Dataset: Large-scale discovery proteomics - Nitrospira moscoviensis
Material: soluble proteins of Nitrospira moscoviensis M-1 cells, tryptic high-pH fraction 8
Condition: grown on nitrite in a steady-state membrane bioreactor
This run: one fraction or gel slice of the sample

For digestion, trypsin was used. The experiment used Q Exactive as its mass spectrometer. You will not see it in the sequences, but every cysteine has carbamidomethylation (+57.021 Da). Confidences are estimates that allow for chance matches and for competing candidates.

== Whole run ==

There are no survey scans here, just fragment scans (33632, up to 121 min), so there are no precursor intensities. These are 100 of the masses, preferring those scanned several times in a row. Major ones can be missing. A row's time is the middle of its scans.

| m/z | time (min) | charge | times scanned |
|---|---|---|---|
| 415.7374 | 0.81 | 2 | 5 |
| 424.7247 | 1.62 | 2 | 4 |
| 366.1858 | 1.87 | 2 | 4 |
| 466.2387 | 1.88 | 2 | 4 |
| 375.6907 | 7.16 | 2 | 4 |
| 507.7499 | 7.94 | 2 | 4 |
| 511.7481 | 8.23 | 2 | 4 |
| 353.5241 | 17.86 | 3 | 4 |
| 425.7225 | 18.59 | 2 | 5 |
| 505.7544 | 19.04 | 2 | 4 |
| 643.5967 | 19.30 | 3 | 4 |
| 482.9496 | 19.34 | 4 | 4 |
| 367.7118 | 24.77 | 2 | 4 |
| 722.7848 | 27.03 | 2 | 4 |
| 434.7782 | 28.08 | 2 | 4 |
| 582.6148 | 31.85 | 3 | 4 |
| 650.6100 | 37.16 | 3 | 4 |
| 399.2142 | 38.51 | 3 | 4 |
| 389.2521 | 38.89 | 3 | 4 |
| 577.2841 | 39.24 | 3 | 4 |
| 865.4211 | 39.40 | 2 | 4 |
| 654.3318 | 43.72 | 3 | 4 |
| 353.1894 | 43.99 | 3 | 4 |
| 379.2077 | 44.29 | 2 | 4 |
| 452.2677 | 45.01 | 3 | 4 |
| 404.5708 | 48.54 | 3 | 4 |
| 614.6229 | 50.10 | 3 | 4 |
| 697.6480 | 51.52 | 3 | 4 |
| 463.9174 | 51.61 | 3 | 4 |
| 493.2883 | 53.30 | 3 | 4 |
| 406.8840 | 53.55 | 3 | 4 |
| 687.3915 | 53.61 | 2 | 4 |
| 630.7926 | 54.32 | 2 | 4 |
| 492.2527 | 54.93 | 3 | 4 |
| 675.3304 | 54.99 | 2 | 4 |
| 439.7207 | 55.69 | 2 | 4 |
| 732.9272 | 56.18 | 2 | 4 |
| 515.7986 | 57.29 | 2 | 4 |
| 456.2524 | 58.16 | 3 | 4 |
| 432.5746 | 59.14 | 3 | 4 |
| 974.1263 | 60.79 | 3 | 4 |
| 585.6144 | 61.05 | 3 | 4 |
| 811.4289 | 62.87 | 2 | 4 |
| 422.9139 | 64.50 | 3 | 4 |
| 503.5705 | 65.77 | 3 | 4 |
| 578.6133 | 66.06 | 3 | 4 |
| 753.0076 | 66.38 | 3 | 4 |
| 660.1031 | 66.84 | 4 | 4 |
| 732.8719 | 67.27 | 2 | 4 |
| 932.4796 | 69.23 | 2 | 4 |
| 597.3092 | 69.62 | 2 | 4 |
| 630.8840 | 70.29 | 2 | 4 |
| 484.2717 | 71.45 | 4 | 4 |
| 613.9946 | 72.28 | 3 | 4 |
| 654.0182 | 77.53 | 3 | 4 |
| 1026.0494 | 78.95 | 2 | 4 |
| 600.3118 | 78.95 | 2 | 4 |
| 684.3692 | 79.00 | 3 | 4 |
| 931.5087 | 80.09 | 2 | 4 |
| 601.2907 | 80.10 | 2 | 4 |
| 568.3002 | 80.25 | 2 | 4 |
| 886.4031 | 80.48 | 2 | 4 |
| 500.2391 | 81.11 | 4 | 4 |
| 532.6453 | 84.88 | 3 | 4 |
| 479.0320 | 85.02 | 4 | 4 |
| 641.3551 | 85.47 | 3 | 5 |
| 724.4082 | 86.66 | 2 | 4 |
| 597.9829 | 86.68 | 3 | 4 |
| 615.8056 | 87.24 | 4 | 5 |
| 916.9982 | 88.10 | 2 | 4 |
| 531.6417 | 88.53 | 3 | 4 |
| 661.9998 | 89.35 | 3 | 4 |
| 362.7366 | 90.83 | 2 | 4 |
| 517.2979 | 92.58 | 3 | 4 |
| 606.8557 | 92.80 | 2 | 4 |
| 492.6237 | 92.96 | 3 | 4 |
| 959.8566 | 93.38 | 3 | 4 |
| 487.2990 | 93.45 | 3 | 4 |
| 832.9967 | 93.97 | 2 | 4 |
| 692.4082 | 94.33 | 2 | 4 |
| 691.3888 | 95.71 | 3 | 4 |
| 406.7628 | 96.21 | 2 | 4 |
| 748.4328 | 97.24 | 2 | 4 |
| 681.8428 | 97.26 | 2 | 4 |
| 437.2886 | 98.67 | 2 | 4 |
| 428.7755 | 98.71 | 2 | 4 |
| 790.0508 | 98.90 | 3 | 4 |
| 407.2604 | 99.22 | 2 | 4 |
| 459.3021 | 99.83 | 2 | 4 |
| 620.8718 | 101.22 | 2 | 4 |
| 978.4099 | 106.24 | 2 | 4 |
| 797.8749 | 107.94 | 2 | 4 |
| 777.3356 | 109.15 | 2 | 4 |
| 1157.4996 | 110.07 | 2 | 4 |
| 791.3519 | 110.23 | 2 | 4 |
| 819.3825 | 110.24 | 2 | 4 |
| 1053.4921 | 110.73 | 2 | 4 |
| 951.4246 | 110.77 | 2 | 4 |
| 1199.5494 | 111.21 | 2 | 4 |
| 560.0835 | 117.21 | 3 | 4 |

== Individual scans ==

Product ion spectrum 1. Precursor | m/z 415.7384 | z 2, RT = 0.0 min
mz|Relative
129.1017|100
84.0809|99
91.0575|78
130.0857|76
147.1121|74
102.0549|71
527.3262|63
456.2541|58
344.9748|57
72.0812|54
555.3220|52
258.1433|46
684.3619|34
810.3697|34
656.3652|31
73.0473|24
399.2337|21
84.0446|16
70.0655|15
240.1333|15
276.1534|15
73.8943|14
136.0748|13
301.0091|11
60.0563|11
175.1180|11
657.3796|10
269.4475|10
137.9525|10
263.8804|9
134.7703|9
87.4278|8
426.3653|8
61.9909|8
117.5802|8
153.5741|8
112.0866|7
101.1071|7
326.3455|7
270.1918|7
Ranking: {"RIEGVEK": 0.99}
Source protein: Uncharacterized protein (NITMOv2_0732, A0A0K2G884)
Matched peaks: 72.0812 -> V immonium, 84.0446 -> E-H2O immonium, 84.0809 -> K-NH3 immonium, 101.1071 -> K immonium, 102.0549 -> E immonium, 112.0866 -> R-NH3 immonium, 129.1017 -> y1-H2O, 130.0857 -> y1-NH3, 147.1121 -> y1, 258.1433 -> y2-H2O, 270.1918 -> b2, 276.1534 -> y2, 399.2337 -> b3, 456.2541 -> b4, 527.3262 -> a5, 555.3220 -> b5, 656.3652 -> y6-H2O, 684.3619 -> b6

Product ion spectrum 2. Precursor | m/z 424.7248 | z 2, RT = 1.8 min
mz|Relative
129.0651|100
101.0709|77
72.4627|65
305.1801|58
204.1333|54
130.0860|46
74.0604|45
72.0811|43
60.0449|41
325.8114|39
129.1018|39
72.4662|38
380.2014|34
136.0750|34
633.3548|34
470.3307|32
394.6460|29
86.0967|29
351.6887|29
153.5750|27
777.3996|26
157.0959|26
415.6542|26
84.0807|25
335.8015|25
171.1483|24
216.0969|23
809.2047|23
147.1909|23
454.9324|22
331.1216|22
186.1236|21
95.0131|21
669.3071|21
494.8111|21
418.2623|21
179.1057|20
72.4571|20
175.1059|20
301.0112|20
Ranking: {"AGSSQLTGK": 0.99}
Source protein: Outer membrane protein beta-barrel domain-containing protein (NITMOv2_4554, A0A0K2GJ06)
Matched peaks: 60.0449 -> S immonium, 74.0604 -> T immonium, 84.0807 -> K-NH3 immonium, 86.0967 -> L/I immonium, 101.0709 -> a2, 129.0651 -> b2, 129.1018 -> y1-H2O, 130.0860 -> y1-NH3, 186.1236 -> y2-H2O, 204.1333 -> y2, 216.0969 -> b3, 305.1801 -> y3, 351.6887 -> y7-H2O++, 380.2014 -> y8-H2O++, 418.2623 -> y4, 633.3548 -> y6, 777.3996 -> y8

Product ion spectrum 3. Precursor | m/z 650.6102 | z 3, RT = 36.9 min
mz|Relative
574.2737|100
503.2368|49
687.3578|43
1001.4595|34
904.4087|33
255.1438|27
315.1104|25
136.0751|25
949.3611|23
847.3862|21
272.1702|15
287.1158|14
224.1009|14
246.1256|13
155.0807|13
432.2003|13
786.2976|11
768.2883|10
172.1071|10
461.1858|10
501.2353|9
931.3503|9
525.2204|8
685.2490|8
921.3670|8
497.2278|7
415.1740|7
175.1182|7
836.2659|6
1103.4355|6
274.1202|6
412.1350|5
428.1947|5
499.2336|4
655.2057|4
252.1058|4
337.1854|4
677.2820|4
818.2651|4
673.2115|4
Ranking: {"ICNHCTYPGCLAACPR": 0.99}
Source protein: Putative Nitrite oxidoreductase, beta subunit (NITMOv2_4533, A0A0K2GJX9)
Matched peaks: 136.0751 -> Y immonium, 155.0807 -> internal-PG, 175.1182 -> y1, 246.1256 -> a2, 252.1058 -> internal-NH, 255.1438 -> y2-NH3, 272.1702 -> y2, 274.1202 -> b2, 315.1104 -> internal-PGC, 412.1350 -> internal-CNH, 415.1740 -> y3-NH3, 428.1947 -> internal-PGCL, 432.2003 -> y3, 497.2278 -> a4, 499.2336 -> internal-PGCLA, 501.2353 -> y9++, 503.2368 -> y4, 525.2204 -> b4, 574.2737 -> y5, 685.2490 -> b5, 687.3578 -> y6, 768.2883 -> b6-H2O, 786.2976 -> b6, 847.3862 -> y7, 904.4087 -> y8, 921.3670 -> a7, 931.3503 -> b7-H2O, 949.3611 -> b7, 1001.4595 -> y9, 1103.4355 -> b9

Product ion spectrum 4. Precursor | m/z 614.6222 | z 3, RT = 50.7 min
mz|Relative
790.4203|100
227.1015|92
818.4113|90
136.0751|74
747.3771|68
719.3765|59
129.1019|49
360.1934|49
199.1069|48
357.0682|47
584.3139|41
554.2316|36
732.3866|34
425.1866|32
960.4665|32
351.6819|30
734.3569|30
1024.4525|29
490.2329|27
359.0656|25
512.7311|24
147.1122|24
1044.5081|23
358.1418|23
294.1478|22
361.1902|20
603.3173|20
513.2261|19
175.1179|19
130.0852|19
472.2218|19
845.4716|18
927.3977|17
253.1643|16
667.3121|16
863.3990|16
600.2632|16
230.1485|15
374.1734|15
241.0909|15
Ranking: {"LREQGYAPEMIEMM[+15.9949]K": 0.95}
Source protein: Putative Nitrite oxidoreductase, alpha subunit (NITMOv2_4538, A0A0K2GJY5)
Matched peaks: 129.1019 -> y1-H2O, 130.0852 -> y1-NH3, 136.0751 -> Y immonium, 147.1122 -> y1, 230.1485 -> y2-CH4SO, 253.1643 -> b2-NH3, 294.1478 -> y2, 358.1418 -> internal-PEM, 361.1902 -> y3-CH4SO, 374.1734 -> internal-EMI, 425.1866 -> y3, 490.2329 -> y4-CH4SO, 512.7311 -> y8++, 554.2316 -> y4, 584.3139 -> b5, 603.3173 -> y5-CH4SO, 667.3121 -> y5, 734.3569 -> y6-CH4SO, 747.3771 -> b6, 790.4203 -> a7, 818.4113 -> b7, 863.3990 -> y7-CH4SO, 927.3977 -> y7, 1024.4525 -> y8, 1044.5081 -> b9

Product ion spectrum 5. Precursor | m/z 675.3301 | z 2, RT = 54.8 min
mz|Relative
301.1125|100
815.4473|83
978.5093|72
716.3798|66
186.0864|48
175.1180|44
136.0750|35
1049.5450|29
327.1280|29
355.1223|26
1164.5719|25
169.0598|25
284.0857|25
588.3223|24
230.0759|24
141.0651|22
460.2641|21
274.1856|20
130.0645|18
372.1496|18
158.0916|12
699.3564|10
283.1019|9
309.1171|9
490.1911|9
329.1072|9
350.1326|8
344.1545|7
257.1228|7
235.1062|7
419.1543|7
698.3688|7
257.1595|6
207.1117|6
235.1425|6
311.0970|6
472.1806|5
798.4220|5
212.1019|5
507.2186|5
Ranking: {"ANDAYVQQWVR": 0.99}
Source protein: Alginate export domain-containing protein (NITMOv2_4425, A0A0K2GIM6)
Matched peaks: 136.0750 -> Y immonium, 158.0916 -> a2, 169.0598 -> b2-NH3, 175.1180 -> y1, 186.0864 -> b2, 207.1117 -> internal-AY-CO, 230.0759 -> internal-ND, 235.1062 -> internal-AY, 257.1228 -> internal-QQ, 257.1595 -> y2-NH3, 274.1856 -> y2, 283.1019 -> b3-H2O, 284.0857 -> b3-NH3, 301.1125 -> b3, 344.1545 -> a4, 350.1326 -> internal-DAY, 355.1223 -> b4-NH3, 372.1496 -> b4, 460.2641 -> y3, 588.3223 -> y4, 699.3564 -> y5-NH3, 716.3798 -> y5, 798.4220 -> y6-NH3, 815.4473 -> y6, 978.5093 -> y7, 1049.5450 -> y8, 1164.5719 -> y9

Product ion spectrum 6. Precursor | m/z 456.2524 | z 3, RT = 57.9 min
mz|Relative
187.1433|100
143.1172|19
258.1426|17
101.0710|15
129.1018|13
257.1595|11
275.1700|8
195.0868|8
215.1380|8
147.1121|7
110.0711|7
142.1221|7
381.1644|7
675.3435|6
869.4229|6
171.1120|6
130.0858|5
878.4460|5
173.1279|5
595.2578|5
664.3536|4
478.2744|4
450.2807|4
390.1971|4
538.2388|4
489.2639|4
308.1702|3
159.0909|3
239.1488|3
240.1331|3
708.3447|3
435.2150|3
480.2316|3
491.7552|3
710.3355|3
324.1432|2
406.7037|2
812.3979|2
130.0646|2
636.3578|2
Ranking: {"TIGLIGHWVDQK": 0.99}
Source protein: ATP citrate lyase, alpha subunit (aclA, A0A0K2G940)
Matched peaks: 101.0710 -> Q immonium, 110.0711 -> H immonium, 129.1018 -> y1-H2O, 130.0858 -> y1-NH3, 143.1172 -> internal-IG-CO, 147.1121 -> y1, 159.0909 -> W immonium, 171.1120 -> internal-IG, 187.1433 -> a2, 195.0868 -> internal-GH, 215.1380 -> b2, 257.1595 -> y2-H2O, 258.1426 -> y2-NH3, 275.1700 -> y2, 308.1702 -> internal-IGH, 324.1432 -> internal-HW, 381.1644 -> internal-GHW, 390.1971 -> y3, 406.7037 -> y6++, 435.2150 -> y7++, 480.2316 -> internal-GHWV, 489.2639 -> y4, 491.7552 -> y8++, 538.2388 -> internal-HWVD, 675.3435 -> y5, 812.3979 -> y6, 869.4229 -> y7

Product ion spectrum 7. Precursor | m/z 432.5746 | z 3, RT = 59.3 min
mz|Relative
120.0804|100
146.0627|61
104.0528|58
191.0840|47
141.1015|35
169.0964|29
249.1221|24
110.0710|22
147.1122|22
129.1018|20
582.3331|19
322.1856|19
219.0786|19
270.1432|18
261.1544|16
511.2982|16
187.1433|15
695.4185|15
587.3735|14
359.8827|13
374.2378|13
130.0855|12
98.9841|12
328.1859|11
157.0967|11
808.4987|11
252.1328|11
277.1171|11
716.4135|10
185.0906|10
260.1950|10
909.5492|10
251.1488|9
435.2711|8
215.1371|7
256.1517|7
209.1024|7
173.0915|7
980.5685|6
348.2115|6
Ranking: {"MSPATLLAHLNK": 0.99}
Source protein: Argininosuccinate synthase (argG, A0A0K2G8A9)
Matched peaks: 104.0528 -> M immonium, 110.0710 -> H immonium, 129.1018 -> y1-H2O, 130.0855 -> y1-NH3, 147.1122 -> y1, 191.0840 -> a2, 219.0786 -> b2, 252.1328 -> internal-PAT-H2O, 256.1517 -> y4++, 261.1544 -> y2, 270.1432 -> internal-PAT, 322.1856 -> internal-LAH, 348.2115 -> y6++, 359.8827 -> y10+++, 374.2378 -> y3, 435.2711 -> internal-LLAH, 511.2982 -> y4, 582.3331 -> y5, 695.4185 -> y6, 808.4987 -> y7, 909.5492 -> y8

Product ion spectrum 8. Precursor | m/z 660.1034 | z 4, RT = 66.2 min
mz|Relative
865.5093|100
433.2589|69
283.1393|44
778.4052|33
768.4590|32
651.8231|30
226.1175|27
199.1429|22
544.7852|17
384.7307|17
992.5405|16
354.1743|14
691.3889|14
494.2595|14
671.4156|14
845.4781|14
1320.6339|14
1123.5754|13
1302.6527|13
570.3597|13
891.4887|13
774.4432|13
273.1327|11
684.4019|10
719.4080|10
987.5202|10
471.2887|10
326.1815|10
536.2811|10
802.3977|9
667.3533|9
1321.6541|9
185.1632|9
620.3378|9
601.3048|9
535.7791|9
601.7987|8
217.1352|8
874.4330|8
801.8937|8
Ranking: {"MLGLHGHQLTMTPQGAVPPTGPLGVK": 0.90}
Source protein: Iron-sulfur cluster carrier protein (NITMOv2_0339, A0A0K2G844)
Matched peaks: 217.1352 -> a2, 226.1175 -> internal-PQ, 283.1393 -> internal-PQG, 354.1743 -> internal-PQGA, 384.7307 -> y8++, 433.2589 -> y9++, 494.2595 -> b9++, 535.7791 -> b10-H2O++, 536.2811 -> b10-H2O++ 13C, 544.7852 -> b10++, 570.3597 -> y6, 601.3048 -> b11-H2O++, 601.7987 -> b11-NH3++, 651.8231 -> b12-H2O++, 768.4590 -> y8, 801.8937 -> b15++, 802.3977 -> b15++ 13C, 865.5093 -> y9, 874.4330 -> b8, 987.5202 -> b9, 1302.6527 -> b12-H2O

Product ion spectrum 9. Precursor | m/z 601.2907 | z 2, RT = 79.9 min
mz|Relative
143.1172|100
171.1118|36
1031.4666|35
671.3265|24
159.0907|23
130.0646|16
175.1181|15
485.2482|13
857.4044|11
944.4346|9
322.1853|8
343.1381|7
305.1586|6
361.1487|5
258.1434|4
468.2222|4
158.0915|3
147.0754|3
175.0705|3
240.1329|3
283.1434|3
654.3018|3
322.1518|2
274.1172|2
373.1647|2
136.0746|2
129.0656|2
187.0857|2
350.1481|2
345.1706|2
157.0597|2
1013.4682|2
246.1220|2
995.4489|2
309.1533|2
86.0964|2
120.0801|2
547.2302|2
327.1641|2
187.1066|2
Ranking: {"AVSSWWYFR": 0.99}
Source protein: Putative nitrite oxidoreductase, membrane subunit (NITMOv2_0740, A0A0K2G877)
Matched peaks: 120.0801 -> F immonium, 136.0746 -> Y immonium, 143.1172 -> a2, 147.0754 -> internal-SS-CO, 157.0597 -> internal-SS-H2O, 158.0915 -> y1-NH3, 159.0907 -> W immonium, 171.1118 -> b2, 175.0705 -> internal-SS, 175.1181 -> y1, 187.1066 -> internal-VS, 240.1329 -> b3-H2O, 246.1220 -> internal-SW-CO, 258.1434 -> b3, 274.1172 -> internal-SW, 305.1586 -> y2-NH3, 322.1518 -> internal-WY-CO, 322.1853 -> y2, 327.1641 -> b4-H2O, 343.1381 -> internal-SSW-H2O, 345.1706 -> internal-WW-CO, 350.1481 -> internal-WY, 361.1487 -> internal-SSW, 373.1647 -> internal-WW, 468.2222 -> y3-NH3, 485.2482 -> y3, 547.2302 -> internal-SSWW, 654.3018 -> y4-NH3, 671.3265 -> y4, 857.4044 -> y5, 944.4346 -> y6, 1031.4666 -> y7

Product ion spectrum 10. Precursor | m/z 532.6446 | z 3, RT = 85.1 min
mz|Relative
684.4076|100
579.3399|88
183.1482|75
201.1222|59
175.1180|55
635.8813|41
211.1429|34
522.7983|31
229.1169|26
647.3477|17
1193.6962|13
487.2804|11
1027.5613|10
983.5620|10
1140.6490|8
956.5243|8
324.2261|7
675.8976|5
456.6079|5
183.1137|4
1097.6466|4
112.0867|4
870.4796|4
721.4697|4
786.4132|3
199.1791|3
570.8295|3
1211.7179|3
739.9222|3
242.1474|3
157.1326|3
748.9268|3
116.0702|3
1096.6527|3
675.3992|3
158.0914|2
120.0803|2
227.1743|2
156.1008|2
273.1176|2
Ranking: {"VEPILAGLRPLFDR": 0.99}
Source protein: Nitrogen regulatory protein P-II (NITMOv2_3003, A0A0K2GEN6)
Matched peaks: 112.0867 -> R-NH3 immonium, 120.0803 -> F immonium, 158.0914 -> y1-NH3, 175.1180 -> y1, 183.1482 -> internal-PI-CO, 199.1791 -> internal-IL-CO, 201.1222 -> a2, 211.1429 -> internal-PI, 227.1743 -> internal-IL, 229.1169 -> b2, 242.1474 -> internal-LAG, 273.1176 -> y2-NH3, 324.2261 -> internal-PIL, 456.6079 -> y12+++, 487.2804 -> y8++, 522.7983 -> y9++, 570.8295 -> y10-NH3++, 579.3399 -> y10++, 635.8813 -> y11++, 647.3477 -> y5, 675.3992 -> y12-H2O++, 675.8976 -> y12-NH3++, 684.4076 -> y12++, 739.9222 -> y13-H2O++, 748.9268 -> y13++, 956.5243 -> y8-NH3, 1027.5613 -> y9-NH3, 1140.6490 -> y10-NH3

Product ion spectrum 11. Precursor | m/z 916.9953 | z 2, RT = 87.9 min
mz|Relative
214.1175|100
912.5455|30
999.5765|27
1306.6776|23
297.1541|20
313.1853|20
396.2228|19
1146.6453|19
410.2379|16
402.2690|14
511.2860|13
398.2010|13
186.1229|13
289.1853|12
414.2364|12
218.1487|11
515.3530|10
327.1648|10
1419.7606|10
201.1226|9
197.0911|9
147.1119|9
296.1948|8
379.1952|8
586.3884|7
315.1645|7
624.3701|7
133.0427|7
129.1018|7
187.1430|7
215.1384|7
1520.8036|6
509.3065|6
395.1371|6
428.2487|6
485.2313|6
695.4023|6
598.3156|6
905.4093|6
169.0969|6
Ranking: {"VNVTLCFSPTQALLAAK": 0.99}
Source protein: Probable transaldolase (tal, A0A0K2G788)
Matched peaks: 129.1018 -> y1-H2O, 133.0427 -> C(cam) immonium, 147.1119 -> y1, 186.1229 -> a2, 187.1430 -> internal-TL-CO, 197.0911 -> b2-NH3, 201.1226 -> y2-NH3, 214.1175 -> b2, 215.1384 -> internal-TL, 218.1487 -> y2, 289.1853 -> y3, 297.1541 -> internal-NVT-H2O, 313.1853 -> b3, 315.1645 -> internal-NVT, 327.1648 -> internal-PTQ, 395.1371 -> internal-CFS, 396.2228 -> b4-H2O, 398.2010 -> internal-PTQA, 402.2690 -> y4, 414.2364 -> b4, 428.2487 -> internal-NVTL, 509.3065 -> b5-H2O, 511.2860 -> internal-PTQAL, 515.3530 -> y5, 586.3884 -> y6, 624.3701 -> internal-PTQALL, 912.5455 -> y9, 999.5765 -> y10, 1146.6453 -> y11, 1306.6776 -> y12, 1419.7606 -> y13, 1520.8036 -> y14

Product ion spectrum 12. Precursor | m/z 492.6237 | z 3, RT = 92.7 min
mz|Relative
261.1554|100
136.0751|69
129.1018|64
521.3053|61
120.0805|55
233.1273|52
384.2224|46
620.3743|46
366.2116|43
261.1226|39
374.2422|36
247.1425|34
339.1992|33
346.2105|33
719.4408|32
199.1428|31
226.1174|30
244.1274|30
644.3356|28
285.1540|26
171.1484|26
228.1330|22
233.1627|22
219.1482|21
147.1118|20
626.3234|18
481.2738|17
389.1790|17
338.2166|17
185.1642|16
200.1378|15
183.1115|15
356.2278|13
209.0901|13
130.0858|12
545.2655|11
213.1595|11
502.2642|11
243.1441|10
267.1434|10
Ranking: {"QVGVPYIVVFLNK": 0.99}
Source protein: Elongation factor Tu (tufB, A0A0K2G9S8)
Matched peaks: 120.0805 -> F immonium, 129.1018 -> y1-H2O, 130.0858 -> y1-NH3, 136.0751 -> Y immonium, 147.1118 -> y1, 171.1484 -> internal-VV-CO, 185.1642 -> internal-IV-CO, 199.1428 -> internal-VV, 200.1378 -> a2, 213.1595 -> internal-IV, 219.1482 -> internal-VF-CO, 228.1330 -> b2, 233.1273 -> internal-PY-CO, 243.1441 -> y2-H2O, 244.1274 -> y2-NH3, 247.1425 -> internal-VF, 261.1226 -> internal-PY, 261.1554 -> y2, 267.1434 -> b3-H2O, 285.1540 -> b3, 346.2105 -> internal-VVF, 356.2278 -> y3-H2O, 366.2116 -> b4-H2O, 374.2422 -> y3, 384.2224 -> b4, 481.2738 -> b5, 521.3053 -> y4, 620.3743 -> y5, 626.3234 -> b6-H2O, 644.3356 -> b6, 719.4408 -> y6

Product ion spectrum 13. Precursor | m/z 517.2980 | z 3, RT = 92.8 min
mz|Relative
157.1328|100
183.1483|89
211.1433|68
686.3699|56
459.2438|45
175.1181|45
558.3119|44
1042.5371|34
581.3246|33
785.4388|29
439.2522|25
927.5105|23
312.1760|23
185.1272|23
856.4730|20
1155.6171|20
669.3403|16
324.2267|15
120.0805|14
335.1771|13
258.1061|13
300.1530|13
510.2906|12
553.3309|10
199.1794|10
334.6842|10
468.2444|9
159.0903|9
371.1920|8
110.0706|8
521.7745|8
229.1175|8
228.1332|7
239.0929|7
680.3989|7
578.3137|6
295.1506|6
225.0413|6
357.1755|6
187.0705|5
Ranking: {"ALPLLDAAVQVFHR": 0.99}
Source protein: Uncharacterized protein (NITMOv2_2441, A0A0K2GDA6)
Matched peaks: 110.0706 -> H immonium, 120.0805 -> F immonium, 157.1328 -> a2, 175.1181 -> y1, 183.1483 -> internal-LP-CO, 185.1272 -> b2, 187.0705 -> internal-DA, 211.1433 -> internal-LP, 228.1332 -> internal-VQ, 229.1175 -> internal-LD, 258.1061 -> internal-DAA, 295.1506 -> y2-NH3, 300.1530 -> internal-LDA, 312.1760 -> y2, 324.2267 -> internal-LPL, 335.1771 -> y5-NH3++, 357.1755 -> internal-DAAV, 371.1920 -> internal-LDAA, 439.2522 -> internal-PLLD, 459.2438 -> y3, 510.2906 -> internal-PLLDA, 521.7745 -> y9++, 558.3119 -> y4, 578.3137 -> y10++, 581.3246 -> internal-PLLDAA, 669.3403 -> y5-NH3, 686.3699 -> y5, 785.4388 -> y6, 856.4730 -> y7, 927.5105 -> y8, 1042.5371 -> y9, 1155.6171 -> y10

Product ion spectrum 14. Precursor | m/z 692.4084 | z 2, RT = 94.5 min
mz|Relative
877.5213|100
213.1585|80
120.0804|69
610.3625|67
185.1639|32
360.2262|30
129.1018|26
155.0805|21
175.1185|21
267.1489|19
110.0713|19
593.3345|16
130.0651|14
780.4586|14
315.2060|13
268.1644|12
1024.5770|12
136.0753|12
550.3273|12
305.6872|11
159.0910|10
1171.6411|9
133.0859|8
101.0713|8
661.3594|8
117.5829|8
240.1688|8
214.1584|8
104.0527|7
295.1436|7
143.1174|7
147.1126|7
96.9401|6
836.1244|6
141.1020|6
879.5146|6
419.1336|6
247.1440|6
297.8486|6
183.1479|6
Ranking: {"LVFFPGIPPQLR": 0.99}
Source protein: histidine kinase (NITMOv2_1387, A0A0K2GAB1)
Matched peaks: 101.0713 -> Q immonium, 120.0804 -> F immonium, 155.0805 -> internal-PG, 175.1185 -> y1, 185.1639 -> a2, 213.1585 -> b2, 247.1440 -> internal-VF, 267.1489 -> internal-FF-CO, 268.1644 -> internal-PGI, 295.1436 -> internal-FF, 360.2262 -> b3, 593.3345 -> y5-NH3, 610.3625 -> y5, 661.3594 -> b6, 780.4586 -> y7, 877.5213 -> y8, 1024.5770 -> y9, 1171.6411 -> y10

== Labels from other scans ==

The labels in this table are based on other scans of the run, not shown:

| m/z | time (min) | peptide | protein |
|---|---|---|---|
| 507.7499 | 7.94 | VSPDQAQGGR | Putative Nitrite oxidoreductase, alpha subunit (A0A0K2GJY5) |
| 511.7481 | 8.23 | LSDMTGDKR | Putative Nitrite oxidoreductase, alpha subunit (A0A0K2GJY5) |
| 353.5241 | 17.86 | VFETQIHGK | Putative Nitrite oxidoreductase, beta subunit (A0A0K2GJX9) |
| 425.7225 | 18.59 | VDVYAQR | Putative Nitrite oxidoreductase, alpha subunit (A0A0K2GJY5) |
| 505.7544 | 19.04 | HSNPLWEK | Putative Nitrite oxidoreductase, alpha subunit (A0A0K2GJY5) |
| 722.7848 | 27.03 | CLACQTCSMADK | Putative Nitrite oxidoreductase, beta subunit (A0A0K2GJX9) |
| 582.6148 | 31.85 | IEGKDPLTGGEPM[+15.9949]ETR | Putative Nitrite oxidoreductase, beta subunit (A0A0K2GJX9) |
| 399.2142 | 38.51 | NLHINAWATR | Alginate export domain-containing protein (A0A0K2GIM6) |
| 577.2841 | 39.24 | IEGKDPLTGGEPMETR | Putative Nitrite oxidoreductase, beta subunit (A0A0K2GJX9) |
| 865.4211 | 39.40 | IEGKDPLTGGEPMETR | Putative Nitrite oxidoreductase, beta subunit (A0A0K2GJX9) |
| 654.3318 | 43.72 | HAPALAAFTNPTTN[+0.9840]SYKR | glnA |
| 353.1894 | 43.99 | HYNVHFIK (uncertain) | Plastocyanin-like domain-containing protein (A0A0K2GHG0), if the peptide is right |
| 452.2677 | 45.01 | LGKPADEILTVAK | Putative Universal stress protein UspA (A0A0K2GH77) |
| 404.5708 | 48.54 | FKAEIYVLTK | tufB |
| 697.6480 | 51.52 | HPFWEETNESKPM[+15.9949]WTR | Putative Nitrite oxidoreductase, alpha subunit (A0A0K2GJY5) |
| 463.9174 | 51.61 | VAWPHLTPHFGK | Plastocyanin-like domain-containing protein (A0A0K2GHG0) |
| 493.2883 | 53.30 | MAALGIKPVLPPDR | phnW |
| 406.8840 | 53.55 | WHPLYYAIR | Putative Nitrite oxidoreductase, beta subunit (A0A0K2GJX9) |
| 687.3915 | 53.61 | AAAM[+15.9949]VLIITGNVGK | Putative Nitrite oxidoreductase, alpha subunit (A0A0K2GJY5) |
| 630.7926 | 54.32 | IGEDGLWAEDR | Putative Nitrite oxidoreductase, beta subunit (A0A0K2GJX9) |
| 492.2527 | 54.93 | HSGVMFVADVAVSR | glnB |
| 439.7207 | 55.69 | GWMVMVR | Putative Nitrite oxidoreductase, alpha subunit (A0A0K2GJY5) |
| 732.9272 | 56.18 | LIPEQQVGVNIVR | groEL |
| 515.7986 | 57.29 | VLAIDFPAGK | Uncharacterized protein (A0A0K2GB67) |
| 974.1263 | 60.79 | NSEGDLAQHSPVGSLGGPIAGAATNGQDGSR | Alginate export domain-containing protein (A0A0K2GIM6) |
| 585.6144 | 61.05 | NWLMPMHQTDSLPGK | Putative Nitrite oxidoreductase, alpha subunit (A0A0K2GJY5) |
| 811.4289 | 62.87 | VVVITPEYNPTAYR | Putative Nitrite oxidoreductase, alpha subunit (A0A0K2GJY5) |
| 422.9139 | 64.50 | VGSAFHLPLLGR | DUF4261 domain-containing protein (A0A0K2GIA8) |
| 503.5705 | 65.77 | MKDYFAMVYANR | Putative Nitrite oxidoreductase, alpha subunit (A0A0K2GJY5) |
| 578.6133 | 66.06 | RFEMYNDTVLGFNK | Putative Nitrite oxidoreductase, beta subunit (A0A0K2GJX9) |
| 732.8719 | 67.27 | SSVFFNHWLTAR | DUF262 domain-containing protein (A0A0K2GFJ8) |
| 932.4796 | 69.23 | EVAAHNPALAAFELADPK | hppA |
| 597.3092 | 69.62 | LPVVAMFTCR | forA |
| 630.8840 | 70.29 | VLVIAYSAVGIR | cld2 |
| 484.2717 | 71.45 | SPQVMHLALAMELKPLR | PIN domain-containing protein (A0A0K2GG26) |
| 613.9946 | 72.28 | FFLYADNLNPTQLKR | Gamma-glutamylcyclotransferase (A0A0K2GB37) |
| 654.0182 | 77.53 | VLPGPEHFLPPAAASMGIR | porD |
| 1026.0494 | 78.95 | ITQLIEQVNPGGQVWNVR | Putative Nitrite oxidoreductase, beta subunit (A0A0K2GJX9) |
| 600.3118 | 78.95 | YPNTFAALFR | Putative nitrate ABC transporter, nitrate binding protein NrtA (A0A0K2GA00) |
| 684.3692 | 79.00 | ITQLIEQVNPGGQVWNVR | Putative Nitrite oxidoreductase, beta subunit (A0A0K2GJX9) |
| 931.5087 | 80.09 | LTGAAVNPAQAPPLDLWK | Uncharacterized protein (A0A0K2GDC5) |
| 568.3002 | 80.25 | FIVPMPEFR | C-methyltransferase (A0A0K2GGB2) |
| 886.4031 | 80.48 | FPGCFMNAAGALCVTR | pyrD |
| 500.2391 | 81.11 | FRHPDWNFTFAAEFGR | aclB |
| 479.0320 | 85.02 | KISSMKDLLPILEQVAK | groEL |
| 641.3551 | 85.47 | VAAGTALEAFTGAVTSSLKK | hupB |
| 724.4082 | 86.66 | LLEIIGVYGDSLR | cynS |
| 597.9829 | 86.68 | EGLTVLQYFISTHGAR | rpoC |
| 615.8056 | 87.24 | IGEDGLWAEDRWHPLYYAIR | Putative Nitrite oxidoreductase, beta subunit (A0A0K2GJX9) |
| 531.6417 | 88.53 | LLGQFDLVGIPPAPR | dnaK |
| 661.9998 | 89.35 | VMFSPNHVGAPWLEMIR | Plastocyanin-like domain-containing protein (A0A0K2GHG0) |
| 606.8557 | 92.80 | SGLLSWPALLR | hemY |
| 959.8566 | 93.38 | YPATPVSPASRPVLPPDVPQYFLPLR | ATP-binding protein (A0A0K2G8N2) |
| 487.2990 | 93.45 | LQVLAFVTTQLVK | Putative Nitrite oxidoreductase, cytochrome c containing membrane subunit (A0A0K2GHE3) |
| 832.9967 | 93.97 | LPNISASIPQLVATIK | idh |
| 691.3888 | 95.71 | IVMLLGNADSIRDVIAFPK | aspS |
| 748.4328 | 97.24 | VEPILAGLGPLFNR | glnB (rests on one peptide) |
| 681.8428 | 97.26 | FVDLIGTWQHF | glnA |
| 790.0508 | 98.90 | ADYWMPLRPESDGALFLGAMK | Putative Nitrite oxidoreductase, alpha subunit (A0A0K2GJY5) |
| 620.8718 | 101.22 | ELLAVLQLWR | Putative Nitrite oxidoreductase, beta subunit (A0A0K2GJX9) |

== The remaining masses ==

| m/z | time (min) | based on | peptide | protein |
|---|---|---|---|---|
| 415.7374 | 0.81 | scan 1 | RIEGVEK | Uncharacterized protein (A0A0K2G884) |
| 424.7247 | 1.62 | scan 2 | AGSSQLTGK | Outer membrane protein beta-barrel domain-containing protein (A0A0K2GJ06) |
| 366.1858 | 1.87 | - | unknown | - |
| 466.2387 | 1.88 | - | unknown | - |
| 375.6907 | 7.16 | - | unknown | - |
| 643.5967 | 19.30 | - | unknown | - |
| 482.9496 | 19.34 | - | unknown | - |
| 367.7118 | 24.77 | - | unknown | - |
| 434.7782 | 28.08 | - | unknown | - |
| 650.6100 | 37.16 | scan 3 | ICNHCTYPGCLAACPR | Putative Nitrite oxidoreductase, beta subunit (A0A0K2GJX9) |
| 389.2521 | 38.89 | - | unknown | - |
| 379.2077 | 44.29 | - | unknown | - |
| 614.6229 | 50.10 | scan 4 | LREQGYAPEMIEMM[+15.9949]K | Putative Nitrite oxidoreductase, alpha subunit (A0A0K2GJY5) |
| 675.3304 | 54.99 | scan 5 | ANDAYVQQWVR | Alginate export domain-containing protein (A0A0K2GIM6) |
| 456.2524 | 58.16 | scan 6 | TIGLIGHWVDQK | aclA |
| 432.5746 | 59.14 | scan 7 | MSPATLLAHLNK | argG |
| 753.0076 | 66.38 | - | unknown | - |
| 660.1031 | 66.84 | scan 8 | MLGLHGHQLTMTPQGAVPPTGPLGVK | Iron-sulfur cluster carrier protein (A0A0K2G844) |
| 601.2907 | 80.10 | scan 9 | AVSSWWYFR | Putative nitrite oxidoreductase, membrane subunit (A0A0K2G877) |
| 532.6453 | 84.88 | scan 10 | VEPILAGLRPLFDR | Nitrogen regulatory protein P-II (A0A0K2GEN6) |
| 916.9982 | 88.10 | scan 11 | VNVTLCFSPTQALLAAK | tal |
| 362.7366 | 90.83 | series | likely an ethoxylated polymer, one of a series with steps of C2H4O | - |
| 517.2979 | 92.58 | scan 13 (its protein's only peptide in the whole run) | ALPLLDAAVQVFHR | Uncharacterized protein (A0A0K2GDA6) (rests on one peptide) |
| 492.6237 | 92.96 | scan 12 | QVGVPYIVVFLNK | tufB |
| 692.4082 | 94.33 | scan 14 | LVFFPGIPPQLR | histidine kinase (A0A0K2GAB1) |
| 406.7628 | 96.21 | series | likely an ethoxylated polymer, one of a series with steps of C2H4O | - |
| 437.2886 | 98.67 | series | likely an ethoxylated polymer, one of a series with steps of C2H4O | - |
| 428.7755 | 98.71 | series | likely an ethoxylated polymer, one of a series with steps of C2H4O | - |
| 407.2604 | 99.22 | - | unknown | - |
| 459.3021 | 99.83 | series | likely an ethoxylated polymer, one of a series with steps of C2H4O | - |
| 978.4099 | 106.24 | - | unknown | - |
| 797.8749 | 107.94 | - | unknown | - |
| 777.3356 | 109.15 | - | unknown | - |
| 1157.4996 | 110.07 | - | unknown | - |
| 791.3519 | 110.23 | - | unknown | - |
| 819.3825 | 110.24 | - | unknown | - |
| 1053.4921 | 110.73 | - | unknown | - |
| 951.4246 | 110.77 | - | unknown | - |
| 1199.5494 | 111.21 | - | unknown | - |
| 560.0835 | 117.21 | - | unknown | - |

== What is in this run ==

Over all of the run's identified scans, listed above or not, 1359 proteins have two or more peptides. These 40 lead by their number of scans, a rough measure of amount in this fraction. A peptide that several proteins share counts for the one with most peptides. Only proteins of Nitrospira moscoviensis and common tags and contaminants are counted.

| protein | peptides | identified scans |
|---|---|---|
| Putative Nitrite oxidoreductase, alpha subunit (NITMOv2_4538, A0A0K2GJY5) | 103 | 634 |
| Putative Nitrite oxidoreductase, beta subunit (NITMOv2_4533, A0A0K2GJX9) | 46 | 272 |
| Plastocyanin-like domain-containing protein (NITMOv2_3660, A0A0K2GHG0) | 80 | 248 |
| Alginate export domain-containing protein (NITMOv2_4425, A0A0K2GIM6) | 31 | 215 |
| Glutamine synthetase (glnA, A0A0K2G9R8) | 49 | 203 |
| Chaperonin GroEL (groEL, A0A0K2G9S5) | 52 | 184 |
| DNA-directed RNA polymerase subunit beta' (rpoC, A0A0K2G9J9) | 71 | 133 |
| Putative Nitrite oxidoreductase, cytochrome c containing membrane subunit (NITMOv2_3640, A0A0K2GHE3) | 42 | 127 |
| Isocitrate dehydrogenase [NADP] (idh, A0A0K2G8E9) | 39 | 91 |
| Putative Nitrite oxidoreductase, membrane subunit (NITMOv2_3624, A0A0K2GGE5) | 20 | 87 |
| Pyruvate, phosphate dikinase (ppdK, A0A0K2GF53) | 46 | 84 |
| Elongation factor Tu (tufB, A0A0K2G9S8) | 27 | 82 |
| DNA-directed RNA polymerase subunit beta (rpoB, A0A0K2GAJ6) | 51 | 81 |
| ATP citrate lyase, alpha subunit (aclA, A0A0K2G940) | 31 | 72 |
| Negative regulator of genetic competence ClpC/MecB (clpC, A0A0K2GD33) | 42 | 68 |
| Uncharacterized protein (NITMOv2_1266, A0A0K2G9Z6) | 15 | 68 |
| Polyribonucleotide nucleotidyltransferase (pnp, A0A0K2GJQ2) | 35 | 64 |
| Putative Vitamin B12 transporter BtuB (NITMOv2_1830, A0A0K2GBC1) | 33 | 64 |
| Chaperone protein DnaK (dnaK, A0A0K2GDF1) | 26 | 62 |
| Cation efflux system protein CzcA (czcA, A0A0K2GDU9) | 34 | 61 |
| Aconitate hydratase A (acnA, A0A0K2G845) | 35 | 56 |
| Putative monohem cytochrome c (NITMOv2_3641, A0A0K2GGE8) | 16 | 56 |
| DNA gyrase subunit A (gyrA, A0A0K2G694) | 36 | 55 |
| Bifunctional uridylyltransferase/uridylyl-removing enzyme (glnD, A0A0K2GAR8) | 33 | 54 |
| Chaperone protein ClpB (clpB, A0A0K2GCG7) | 33 | 54 |
| ABC transporter, ATP-binding protein NrtD (NITMOv2_1273, A0A0K2G9Q5) | 19 | 53 |
| Uncharacterized protein (NITMOv2_4475, A0A0K2GIZ3) | 15 | 53 |
| Keratin, type II cytoskeletal 1 (KRT1, P04264, Homo sapiens), a common contaminant | 32 | 51 |
| Rhamnogalacturonan lyase domain-containing protein (NITMOv2_3655, A0A0K2GHF5) | 21 | 47 |
| 2-oxoacid:ferredoxin oxidoreductase, beta subunit (forB, A0A0K2G8D4) | 17 | 46 |
| Chlorite dismutase (cld2, A0A0K2GDB5) | 18 | 45 |
| Cyanate hydratase (cynS, A0A0K2GAS4) | 16 | 44 |
| Pyruvate:ferredoxin oxidoreductase alpha subunit (porA, A0A0K2G8Q9) | 14 | 44 |
| NmrA-like family domain-containing protein 1 (NMRAL, A0A0K2GHQ7) | 23 | 42 |
| Glutamate synthase [NADPH] large chain (gltB, A0A0K2GHL8) | 27 | 41 |
| ATP synthase subunit beta (atpD, A0A0K2G7Z8) | 20 | 41 |
| Small ribosomal subunit protein uS2 (rpsB, A0A0K2GB56) | 17 | 39 |
| RNA polymerase sigma factor SigA (rpoD, A0A0K2G9K6) | 29 | 38 |
| DUF262 domain-containing protein (NITMOv2_3340, A0A0K2GFJ8) | 24 | 38 |
| Serine-glyoxylate transaminase (sgaA, A0A0K2GGS4) | 20 | 38 |